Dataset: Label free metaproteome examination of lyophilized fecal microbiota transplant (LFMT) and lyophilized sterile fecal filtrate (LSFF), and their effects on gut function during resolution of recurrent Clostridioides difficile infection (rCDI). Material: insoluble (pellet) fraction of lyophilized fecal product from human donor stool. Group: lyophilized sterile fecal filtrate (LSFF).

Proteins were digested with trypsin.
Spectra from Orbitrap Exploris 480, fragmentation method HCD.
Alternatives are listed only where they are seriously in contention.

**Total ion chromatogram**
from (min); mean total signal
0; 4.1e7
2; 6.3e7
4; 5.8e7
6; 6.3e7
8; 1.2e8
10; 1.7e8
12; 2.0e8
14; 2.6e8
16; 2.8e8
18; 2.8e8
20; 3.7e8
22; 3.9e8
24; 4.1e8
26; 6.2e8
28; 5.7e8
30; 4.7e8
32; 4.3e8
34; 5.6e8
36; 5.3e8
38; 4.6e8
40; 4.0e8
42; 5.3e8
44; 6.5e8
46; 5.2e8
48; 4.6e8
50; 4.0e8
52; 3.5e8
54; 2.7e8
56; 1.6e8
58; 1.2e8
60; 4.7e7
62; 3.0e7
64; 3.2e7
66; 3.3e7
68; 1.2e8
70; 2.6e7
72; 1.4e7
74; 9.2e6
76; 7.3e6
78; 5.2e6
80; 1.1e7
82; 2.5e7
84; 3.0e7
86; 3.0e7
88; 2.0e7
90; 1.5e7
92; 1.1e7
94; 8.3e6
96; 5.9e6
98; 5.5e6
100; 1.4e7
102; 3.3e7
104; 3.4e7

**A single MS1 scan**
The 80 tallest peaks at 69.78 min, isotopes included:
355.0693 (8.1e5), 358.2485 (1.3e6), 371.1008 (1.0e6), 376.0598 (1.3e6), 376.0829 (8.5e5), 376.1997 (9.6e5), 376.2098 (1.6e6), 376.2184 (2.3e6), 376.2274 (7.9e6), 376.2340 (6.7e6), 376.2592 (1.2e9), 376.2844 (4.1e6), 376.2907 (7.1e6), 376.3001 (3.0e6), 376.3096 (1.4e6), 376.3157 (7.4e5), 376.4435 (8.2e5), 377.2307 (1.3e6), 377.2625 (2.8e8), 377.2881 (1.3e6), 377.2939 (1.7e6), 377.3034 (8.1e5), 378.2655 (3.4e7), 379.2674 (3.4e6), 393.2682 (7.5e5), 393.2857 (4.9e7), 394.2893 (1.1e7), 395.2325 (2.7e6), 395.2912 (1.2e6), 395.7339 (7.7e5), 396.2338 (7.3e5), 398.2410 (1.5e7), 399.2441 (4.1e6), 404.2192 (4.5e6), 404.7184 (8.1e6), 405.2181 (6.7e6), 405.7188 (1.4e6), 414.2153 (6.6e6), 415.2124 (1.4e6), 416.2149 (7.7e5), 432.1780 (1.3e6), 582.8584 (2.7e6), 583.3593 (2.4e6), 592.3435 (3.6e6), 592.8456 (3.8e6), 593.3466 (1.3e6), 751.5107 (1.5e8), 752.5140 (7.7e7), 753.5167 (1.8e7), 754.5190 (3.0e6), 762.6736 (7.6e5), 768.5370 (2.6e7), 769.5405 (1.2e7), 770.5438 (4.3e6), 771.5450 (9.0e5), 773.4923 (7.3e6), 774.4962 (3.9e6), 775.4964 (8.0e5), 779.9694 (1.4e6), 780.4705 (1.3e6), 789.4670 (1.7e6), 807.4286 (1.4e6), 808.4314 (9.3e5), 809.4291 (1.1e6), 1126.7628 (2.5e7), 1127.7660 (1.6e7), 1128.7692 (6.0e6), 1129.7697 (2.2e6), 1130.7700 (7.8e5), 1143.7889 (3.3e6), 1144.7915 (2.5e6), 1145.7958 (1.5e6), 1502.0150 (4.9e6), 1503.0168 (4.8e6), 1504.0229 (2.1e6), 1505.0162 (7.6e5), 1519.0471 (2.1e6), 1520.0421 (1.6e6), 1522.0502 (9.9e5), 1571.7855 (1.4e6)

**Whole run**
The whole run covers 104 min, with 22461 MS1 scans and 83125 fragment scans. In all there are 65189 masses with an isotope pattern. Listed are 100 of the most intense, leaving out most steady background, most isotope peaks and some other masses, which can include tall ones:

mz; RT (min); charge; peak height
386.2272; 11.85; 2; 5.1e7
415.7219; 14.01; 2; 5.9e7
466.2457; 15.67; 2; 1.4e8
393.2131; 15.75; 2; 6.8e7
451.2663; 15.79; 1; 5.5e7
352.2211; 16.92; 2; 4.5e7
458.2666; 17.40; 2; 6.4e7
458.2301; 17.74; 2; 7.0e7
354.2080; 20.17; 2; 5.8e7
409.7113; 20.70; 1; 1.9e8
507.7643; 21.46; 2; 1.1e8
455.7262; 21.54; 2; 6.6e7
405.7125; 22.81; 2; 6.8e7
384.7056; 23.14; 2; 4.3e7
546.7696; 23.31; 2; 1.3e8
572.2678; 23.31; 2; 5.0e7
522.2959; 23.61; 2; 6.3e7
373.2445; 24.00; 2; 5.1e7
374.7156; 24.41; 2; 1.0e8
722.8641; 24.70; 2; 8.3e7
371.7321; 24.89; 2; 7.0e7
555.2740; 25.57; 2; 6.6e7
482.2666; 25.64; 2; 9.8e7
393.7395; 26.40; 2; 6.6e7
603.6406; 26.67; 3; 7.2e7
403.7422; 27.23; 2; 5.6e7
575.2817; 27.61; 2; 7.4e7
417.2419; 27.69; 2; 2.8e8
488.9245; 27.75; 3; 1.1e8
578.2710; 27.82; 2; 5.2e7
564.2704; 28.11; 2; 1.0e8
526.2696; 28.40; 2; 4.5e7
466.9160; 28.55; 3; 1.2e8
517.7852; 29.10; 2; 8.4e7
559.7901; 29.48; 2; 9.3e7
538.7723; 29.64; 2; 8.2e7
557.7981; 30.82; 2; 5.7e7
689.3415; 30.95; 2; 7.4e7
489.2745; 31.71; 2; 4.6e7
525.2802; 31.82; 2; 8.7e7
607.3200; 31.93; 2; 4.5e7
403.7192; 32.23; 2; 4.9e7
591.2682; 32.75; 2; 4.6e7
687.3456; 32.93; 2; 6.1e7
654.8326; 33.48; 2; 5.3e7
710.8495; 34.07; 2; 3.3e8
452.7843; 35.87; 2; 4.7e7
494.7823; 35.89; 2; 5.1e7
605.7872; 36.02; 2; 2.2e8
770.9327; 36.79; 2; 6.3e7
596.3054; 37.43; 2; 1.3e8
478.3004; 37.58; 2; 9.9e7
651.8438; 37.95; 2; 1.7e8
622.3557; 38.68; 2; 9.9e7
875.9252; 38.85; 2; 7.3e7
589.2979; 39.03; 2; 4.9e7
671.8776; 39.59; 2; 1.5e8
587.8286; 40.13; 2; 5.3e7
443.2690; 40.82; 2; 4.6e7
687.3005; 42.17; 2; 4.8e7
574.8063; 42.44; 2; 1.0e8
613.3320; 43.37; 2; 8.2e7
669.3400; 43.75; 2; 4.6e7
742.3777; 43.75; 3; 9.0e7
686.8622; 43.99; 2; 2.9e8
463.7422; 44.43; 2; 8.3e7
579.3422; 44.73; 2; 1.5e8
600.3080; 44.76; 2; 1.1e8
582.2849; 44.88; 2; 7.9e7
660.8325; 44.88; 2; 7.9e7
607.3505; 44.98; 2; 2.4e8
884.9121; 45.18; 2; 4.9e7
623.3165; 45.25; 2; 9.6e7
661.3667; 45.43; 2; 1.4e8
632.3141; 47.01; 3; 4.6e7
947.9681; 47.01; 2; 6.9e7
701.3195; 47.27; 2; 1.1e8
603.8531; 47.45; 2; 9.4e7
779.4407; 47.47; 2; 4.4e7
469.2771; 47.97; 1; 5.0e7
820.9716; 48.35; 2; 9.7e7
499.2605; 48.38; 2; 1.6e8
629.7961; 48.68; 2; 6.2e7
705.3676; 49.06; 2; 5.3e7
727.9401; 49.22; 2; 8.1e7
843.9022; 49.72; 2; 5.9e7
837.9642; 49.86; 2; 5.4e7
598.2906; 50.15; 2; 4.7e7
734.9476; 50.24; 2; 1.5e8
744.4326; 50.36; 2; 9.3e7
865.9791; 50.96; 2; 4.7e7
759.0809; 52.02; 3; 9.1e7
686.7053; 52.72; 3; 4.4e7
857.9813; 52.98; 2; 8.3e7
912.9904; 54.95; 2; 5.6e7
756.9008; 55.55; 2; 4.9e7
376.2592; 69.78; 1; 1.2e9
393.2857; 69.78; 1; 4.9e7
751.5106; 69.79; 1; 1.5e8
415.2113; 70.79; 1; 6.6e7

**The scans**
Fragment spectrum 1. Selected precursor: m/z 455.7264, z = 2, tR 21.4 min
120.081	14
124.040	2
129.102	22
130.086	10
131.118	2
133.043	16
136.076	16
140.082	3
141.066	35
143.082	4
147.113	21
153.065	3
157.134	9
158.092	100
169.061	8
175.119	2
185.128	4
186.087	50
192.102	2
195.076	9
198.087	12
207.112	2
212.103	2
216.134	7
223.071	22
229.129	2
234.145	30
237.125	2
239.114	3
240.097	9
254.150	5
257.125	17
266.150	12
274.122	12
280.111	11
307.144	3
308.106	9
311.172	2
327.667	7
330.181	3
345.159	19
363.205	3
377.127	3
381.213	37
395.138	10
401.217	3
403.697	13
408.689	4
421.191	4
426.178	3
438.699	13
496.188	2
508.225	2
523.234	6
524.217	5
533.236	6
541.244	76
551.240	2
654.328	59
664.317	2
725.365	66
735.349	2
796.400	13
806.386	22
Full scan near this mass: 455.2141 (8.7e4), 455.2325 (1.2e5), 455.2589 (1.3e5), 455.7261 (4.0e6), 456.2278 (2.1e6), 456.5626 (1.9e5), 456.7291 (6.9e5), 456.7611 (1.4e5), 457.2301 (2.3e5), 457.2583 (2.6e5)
First choice: NAAIC(cam)FSK - very strong, 99%
Protein: Phospholipase A2 (PLA2G1B, P04054)
Assigned peaks:
120.081 → imm F
129.102 → y1-H2O
130.086 → y1-NH3
133.043 → imm C(cam)
143.082 → internal-AA
147.113 → y1
157.134 → internal-AI-CO
158.092 → a2
169.061 → b2-NH3
185.128 → internal-AI
186.087 → b2
216.134 → y2-H2O
229.129 → a3
234.145 → y2
239.114 → b3-H2O
240.097 → b3-NH3
257.125 → b3
274.122 → internal-IC(cam)
280.111 → internal-C(cam)F-CO
308.106 → internal-C(cam)F
327.667 → y5^2
345.159 → internal-AIC(cam)
363.205 → y3-H2O
377.127 → internal-C(cam)FS-H2O
381.213 → y3
395.138 → internal-C(cam)FS
421.191 → internal-IC(cam)F
508.225 → internal-IC(cam)FS
523.234 → y4-H2O
524.217 → y4-NH3
541.244 → y4
654.328 → y5
725.365 → y6
796.400 → y7

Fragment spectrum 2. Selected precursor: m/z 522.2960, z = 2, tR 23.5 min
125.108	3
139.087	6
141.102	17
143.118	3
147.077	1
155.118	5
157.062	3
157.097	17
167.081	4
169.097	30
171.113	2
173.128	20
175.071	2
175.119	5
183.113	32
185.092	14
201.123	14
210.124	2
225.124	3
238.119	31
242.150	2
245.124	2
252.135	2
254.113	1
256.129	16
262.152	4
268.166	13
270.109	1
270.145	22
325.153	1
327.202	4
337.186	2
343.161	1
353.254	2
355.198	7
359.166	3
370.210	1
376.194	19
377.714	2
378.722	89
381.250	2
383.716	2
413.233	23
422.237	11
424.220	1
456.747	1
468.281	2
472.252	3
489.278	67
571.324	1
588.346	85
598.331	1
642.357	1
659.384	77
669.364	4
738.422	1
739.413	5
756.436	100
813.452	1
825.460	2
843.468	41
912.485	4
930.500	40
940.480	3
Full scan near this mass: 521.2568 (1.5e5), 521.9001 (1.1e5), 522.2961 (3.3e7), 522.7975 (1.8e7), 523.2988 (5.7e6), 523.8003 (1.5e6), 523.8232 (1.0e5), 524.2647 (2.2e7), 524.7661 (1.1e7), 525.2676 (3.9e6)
First choice: LSSPAVINSR - very strong, 99%
Protein: Trypsin-2 (PRSS2, P07478)
Assigned peaks:
141.102 → internal-PA-CO
143.118 → internal-AV-CO
147.077 → internal-SS-CO
157.062 → internal-SS-H2O
157.097 → internal-SP-CO
167.081 → internal-SP-H2O
169.097 → internal-PA
171.113 → internal-AV
173.128 → a2
175.071 → internal-SS
175.119 → y1
183.113 → b2-H2O
185.092 → internal-SP
201.123 → b2
238.119 → internal-SPA-H2O
245.124 → y2-NH3
256.129 → internal-SPA
262.152 → y2
268.166 → internal-PAV
270.145 → b3-H2O
327.202 → internal-VIN
343.161 → internal-SSPA
355.198 → internal-SPAV
359.166 → y3-NH3
370.210 → y7-NH3^2
376.194 → y3
378.722 → y7^2
381.250 → internal-PAVI
413.233 → y8-H2O^2
422.237 → y8^2
456.747 → y9-H2O^2
472.252 → y4-NH3
489.278 → y4
571.324 → y5-NH3
588.346 → y5
642.357 → y6-NH3
659.384 → y6
738.422 → y7-H2O
739.413 → y7-NH3
756.436 → y7
825.460 → y8-H2O
843.468 → y8
912.485 → y9-H2O
930.500 → y9

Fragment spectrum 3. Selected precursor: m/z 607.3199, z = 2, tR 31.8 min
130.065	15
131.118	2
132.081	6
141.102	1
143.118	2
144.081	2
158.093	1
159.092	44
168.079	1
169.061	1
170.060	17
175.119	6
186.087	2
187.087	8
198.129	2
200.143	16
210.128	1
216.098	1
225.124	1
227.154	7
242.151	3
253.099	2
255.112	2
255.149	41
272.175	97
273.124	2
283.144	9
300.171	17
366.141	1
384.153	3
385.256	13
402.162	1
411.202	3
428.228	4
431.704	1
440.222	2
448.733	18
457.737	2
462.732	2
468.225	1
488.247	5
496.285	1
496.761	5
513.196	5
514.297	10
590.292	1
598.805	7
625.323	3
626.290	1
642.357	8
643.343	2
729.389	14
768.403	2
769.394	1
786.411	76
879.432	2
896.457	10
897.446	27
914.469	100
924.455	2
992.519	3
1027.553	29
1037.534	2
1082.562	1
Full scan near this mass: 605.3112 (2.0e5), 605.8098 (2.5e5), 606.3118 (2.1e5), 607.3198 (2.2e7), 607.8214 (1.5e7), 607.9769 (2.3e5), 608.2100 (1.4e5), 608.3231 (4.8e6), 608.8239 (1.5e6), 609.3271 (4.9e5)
First choice: WLQGSQELPR - very strong, 99%
Protein: Immunoglobulin alpha-2 heavy chain (P0DOX2) (or a close relative)
Assigned peaks:
158.093 → y1-NH3
159.092 → imm W
175.119 → y1
186.087 → internal-QG
216.098 → internal-SQ
242.151 → internal-LQ
255.149 → y2-NH3
272.175 → y2
300.171 → b2
385.256 → y3
402.162 → internal-GSQE
411.202 → b3-NH3
428.228 → b3
448.733 → y8-H2O^2
457.737 → y8^2
468.225 → b4-NH3
496.285 → y4-H2O
514.297 → y4
598.805 → parent-NH3^2
642.357 → y5
729.389 → y6
768.403 → y7-H2O
786.411 → y7
896.457 → y8-H2O
897.446 → y8-NH3
914.469 → y8
924.455 → b8-H2O
1027.553 → y9

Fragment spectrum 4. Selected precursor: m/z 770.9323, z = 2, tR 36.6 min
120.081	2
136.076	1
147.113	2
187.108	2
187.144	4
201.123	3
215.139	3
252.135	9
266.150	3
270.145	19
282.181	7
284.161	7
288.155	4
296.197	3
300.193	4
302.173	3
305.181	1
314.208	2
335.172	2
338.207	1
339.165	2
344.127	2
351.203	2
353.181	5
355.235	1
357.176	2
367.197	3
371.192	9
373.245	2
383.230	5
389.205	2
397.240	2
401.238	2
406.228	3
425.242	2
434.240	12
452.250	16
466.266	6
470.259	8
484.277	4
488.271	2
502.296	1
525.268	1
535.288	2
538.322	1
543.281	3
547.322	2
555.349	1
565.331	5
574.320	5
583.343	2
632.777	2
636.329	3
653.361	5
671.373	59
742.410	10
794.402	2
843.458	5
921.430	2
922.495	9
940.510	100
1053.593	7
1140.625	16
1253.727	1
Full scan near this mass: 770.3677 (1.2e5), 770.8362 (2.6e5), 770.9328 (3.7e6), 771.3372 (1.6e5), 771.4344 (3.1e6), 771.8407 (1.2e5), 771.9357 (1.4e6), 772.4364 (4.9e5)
First choice: VSTISLPTAPPATGTK - very strong, 99%
Protein: Serine protease 1 (PRSS1, P07477)
Assigned peaks:
147.113 → y1
187.108 → b2
187.144 → internal-TI-CO
201.123 → internal-IS
215.139 → internal-TI
266.150 → internal-APP
270.145 → b3-H2O
284.161 → internal-STI-H2O
288.155 → b3
296.197 → internal-ISL-H2O
302.173 → internal-STI
305.181 → y3
314.208 → internal-ISL
367.197 → internal-PTAP
373.245 → a4
383.230 → b4-H2O
389.205 → y4-NH3
401.238 → b4
406.228 → y4
470.259 → b5-H2O
488.271 → b5
525.268 → internal-PPATGT
535.288 → internal-PTAPPA
574.320 → y6
583.343 → b6-H2O
653.361 → y7-H2O
671.373 → y7
742.410 → y8
843.458 → y9
922.495 → y10-H2O
940.510 → y10
1053.593 → y11
1140.625 → y12

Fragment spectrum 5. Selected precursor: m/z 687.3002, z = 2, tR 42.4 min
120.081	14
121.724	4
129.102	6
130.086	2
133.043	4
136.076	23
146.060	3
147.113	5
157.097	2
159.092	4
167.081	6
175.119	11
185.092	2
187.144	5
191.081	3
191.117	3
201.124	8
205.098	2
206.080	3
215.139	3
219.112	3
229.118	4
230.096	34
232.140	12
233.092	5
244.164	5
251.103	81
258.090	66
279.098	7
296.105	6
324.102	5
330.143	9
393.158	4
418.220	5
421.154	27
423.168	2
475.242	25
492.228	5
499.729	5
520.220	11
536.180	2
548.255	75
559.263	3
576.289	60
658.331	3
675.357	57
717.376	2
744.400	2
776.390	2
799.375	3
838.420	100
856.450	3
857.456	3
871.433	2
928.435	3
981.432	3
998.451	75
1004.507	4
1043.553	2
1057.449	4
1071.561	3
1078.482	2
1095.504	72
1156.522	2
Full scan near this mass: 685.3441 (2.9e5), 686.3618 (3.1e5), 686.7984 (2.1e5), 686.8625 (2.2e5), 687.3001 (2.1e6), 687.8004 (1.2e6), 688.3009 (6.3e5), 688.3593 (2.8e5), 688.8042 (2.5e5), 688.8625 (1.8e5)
First choice: DYPC(cam)YVTGWGR - very strong, 99%
Protein: Chymotrypsin-C (CTRC, Q99895)
Assigned peaks:
133.043 → imm C(cam)
136.076 → imm Y
159.092 → imm W
175.119 → y1
201.124 → internal-VT
230.096 → internal-PC(cam)-CO
232.140 → y2
251.103 → a2
258.090 → internal-PC(cam)
279.098 → b2
296.105 → internal-C(cam)Y-CO
324.102 → internal-C(cam)Y
418.220 → y3
421.154 → internal-YPC(cam)
423.168 → internal-C(cam)YV
475.242 → y4
499.729 → y8^2
520.220 → internal-PC(cam)YV
536.180 → b4
548.255 → y9^2
559.263 → y5-NH3
576.289 → y5
658.331 → y6-NH3
675.357 → y6
838.420 → y7
981.432 → y8-NH3
998.451 → y8
1078.482 → y9-NH3
1095.504 → y9

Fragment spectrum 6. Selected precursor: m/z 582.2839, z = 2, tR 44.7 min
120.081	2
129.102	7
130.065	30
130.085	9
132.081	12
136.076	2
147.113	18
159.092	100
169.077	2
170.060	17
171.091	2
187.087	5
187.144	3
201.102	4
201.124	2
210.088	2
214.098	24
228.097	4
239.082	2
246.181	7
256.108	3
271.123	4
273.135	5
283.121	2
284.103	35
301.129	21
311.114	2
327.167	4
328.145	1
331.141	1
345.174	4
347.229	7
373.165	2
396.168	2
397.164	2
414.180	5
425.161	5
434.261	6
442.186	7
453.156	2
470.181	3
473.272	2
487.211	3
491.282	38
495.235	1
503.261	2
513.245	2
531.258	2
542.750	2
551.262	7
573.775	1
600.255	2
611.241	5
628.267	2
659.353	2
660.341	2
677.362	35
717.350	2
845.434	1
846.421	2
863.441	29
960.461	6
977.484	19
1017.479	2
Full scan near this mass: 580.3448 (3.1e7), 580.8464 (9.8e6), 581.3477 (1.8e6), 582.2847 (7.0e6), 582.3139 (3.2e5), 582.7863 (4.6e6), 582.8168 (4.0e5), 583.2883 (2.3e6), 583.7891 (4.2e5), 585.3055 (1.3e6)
First choice: WNWWGSTVK - very strong, 99%
Protein: Chymotrypsin-like elastase family member 3A (CELA3A, P09093)
Assigned peaks:
129.102 → y1-H2O
130.085 → y1-NH3
147.113 → y1
159.092 → imm W
201.124 → internal-TV
246.181 → y2
273.135 → a2
283.121 → b2-H2O
284.103 → b2-NH3
301.129 → b2
331.141 → internal-WGS
345.174 → internal-GSTV
347.229 → y3
373.165 → internal-WW
434.261 → y4
470.181 → b3-NH3
473.272 → y5-H2O
487.211 → b3
491.282 → y5
573.775 → parent-NH3^2
659.353 → y6-H2O
660.341 → y6-NH3
677.362 → y6
845.434 → y7-H2O
846.421 → y7-NH3
863.441 → y7
960.461 → y8-NH3
977.484 → y8

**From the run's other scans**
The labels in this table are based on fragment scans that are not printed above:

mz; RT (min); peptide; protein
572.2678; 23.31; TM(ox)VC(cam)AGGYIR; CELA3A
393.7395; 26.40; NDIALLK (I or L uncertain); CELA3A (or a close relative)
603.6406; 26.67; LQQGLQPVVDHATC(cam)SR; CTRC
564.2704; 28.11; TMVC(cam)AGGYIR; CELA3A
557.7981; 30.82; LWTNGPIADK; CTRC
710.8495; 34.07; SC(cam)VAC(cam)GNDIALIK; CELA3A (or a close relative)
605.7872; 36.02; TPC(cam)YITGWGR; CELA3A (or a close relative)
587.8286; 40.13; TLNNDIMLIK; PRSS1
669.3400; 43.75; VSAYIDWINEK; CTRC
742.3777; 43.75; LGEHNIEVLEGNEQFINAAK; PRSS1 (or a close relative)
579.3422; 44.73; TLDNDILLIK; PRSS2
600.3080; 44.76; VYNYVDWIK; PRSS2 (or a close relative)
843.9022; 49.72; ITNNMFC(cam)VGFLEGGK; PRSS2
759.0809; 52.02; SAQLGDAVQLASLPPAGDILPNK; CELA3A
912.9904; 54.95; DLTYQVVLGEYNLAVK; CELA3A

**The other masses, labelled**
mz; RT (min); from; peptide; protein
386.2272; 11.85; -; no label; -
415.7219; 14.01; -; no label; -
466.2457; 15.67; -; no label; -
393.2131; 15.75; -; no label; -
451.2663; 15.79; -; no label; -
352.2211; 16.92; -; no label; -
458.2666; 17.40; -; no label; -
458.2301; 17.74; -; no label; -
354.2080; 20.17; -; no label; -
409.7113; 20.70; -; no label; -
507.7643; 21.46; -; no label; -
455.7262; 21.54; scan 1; NAAIC(cam)FSK; PLA2G1B
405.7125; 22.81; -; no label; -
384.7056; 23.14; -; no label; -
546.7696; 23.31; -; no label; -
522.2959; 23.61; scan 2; LSSPAVINSR; PRSS2
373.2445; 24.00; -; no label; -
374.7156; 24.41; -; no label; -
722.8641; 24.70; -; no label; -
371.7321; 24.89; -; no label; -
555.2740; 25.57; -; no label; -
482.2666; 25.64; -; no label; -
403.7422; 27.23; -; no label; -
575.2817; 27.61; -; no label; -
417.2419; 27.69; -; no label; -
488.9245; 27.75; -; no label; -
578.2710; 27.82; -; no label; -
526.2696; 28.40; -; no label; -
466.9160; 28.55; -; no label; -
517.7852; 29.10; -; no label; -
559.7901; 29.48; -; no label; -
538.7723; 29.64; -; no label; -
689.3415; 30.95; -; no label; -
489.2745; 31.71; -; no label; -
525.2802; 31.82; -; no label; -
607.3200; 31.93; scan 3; WLQGSQELPR; Immunoglobulin alpha-2 heavy chain (P0DOX2) (or a close relative)
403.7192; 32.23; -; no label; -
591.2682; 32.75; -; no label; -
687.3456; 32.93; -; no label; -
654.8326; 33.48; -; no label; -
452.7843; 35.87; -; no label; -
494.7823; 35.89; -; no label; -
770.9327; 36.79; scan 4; VSTISLPTAPPATGTK; PRSS1
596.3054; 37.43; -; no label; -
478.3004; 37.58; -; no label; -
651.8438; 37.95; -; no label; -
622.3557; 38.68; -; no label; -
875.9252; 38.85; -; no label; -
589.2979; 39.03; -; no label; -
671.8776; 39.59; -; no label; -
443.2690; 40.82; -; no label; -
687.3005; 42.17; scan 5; DYPC(cam)YVTGWGR; CTRC
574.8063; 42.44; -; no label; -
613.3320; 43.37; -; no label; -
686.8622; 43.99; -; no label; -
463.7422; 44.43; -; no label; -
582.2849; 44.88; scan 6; WNWWGSTVK; CELA3A
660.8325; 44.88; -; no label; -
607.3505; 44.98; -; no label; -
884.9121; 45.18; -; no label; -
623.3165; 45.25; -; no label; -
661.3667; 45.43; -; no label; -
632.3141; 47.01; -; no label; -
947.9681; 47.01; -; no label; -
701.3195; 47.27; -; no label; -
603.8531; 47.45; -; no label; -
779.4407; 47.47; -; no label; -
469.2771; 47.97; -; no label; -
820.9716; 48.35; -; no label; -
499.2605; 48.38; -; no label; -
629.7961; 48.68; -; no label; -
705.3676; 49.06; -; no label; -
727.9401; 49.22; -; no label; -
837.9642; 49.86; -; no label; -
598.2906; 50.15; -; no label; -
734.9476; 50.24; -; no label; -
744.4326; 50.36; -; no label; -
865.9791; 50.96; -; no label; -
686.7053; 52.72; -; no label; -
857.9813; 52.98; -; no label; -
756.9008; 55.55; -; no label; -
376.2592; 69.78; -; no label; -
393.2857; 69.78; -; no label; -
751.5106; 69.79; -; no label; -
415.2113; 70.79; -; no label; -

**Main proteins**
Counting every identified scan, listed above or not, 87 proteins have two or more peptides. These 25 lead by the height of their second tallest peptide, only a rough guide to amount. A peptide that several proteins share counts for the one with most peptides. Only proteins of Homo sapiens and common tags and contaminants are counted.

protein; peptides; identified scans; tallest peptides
Chymotrypsin-like elastase family member 3A (CELA3A, P09093); 34; 148; 3.3e8 2.2e8 2.0e8
Trypsin-2 (PRSS2, P07478); 6; 30; 1.5e8 1.1e8 6.3e7
Serine protease 1 (PRSS1, P07477); 21; 67; 9.0e7 6.3e7 5.3e7
Chymotrypsin-C (CTRC, Q99895); 19; 73; 7.2e7 5.7e7 4.8e7
Phospholipase A2 (PLA2G1B, P04054); 12; 34; 6.6e7 3.9e7 1.4e7
Immunoglobulin alpha-2 heavy chain (P0DOX2); 17; 30; 4.5e7 3.3e7 3.1e7
Immunoglobulin heavy constant alpha 1 (IGHA1, P01876); 13; 44; 2.9e7 2.1e7 8.3e6
Pancreatic alpha-amylase (AMY2A, P04746); 30; 115; 2.3e7 2.0e7 1.9e7
Chymotrypsin-like elastase family member 2A (CELA2A, P08217); 10; 32; 2.7e7 1.4e7 9.2e6
IgGFc-binding protein (FCGBP, Q9Y6R7); 58; 132; 1.7e7 1.3e7 9.3e6
Carboxypeptidase B (CPB1, P15086); 17; 31; 1.8e7 1.3e7 9.0e6
Pancreatic triacylglycerol lipase (PNLIP, P16233); 26; 61; 1.6e7 1.2e7 1.0e7
Protease 1 (P15636, Achromobacter lyticus), a common contaminant; 4; 19; 1.2e7 1.1e7 9.0e5
Polymeric immunoglobulin receptor (PIGR, P01833); 20; 47; 1.4e7 9.7e6 9.3e6
Carboxypeptidase A1 (CPA1, P15085); 12; 33; 1.1e7 9.6e6 7.8e6
Chymotrypsinogen B2 (CTRB2, Q6GPI1); 12; 34; 1.5e7 8.4e6 8.0e6
Pancreatic secretory granule membrane major glycoprotein GP2 (GP2, P55259); 10; 35; 9.0e6 7.9e6 7.7e6
Alpha-1-antitrypsin (SERPINA1, P01009); 17; 48; 1.1e7 7.8e6 7.4e6
Lysozyme C (LYZ, P61626); 11; 27; 1.6e7 7.6e6 6.4e6
Immunoglobulin kappa light chain (P0DOX7); 8; 38; 1.2e7 7.5e6 6.0e6
Immunoglobulin J chain (JCHAIN, P01591); 4; 9; 9.5e6 6.4e6 3.7e6
Scavenger receptor cysteine-rich domain-containing protein DMBT1 (DMBT1, Q9UGM3); 10; 19; 1.2e7 5.6e6 3.1e6
Calcium-activated chloride channel regulator 1 (CLCA1, A8K7I4); 23; 41; 5.5e6 5.0e6 4.2e6
Glyceraldehyde-3-phosphate dehydrogenase (GAPDH, P04406); 11; 33; 5.2e6 3.9e6 3.0e6
Keratin, type II cytoskeletal 1 (KRT1, P04264), a common contaminant; 15; 27; 4.3e6 3.5e6 3.3e6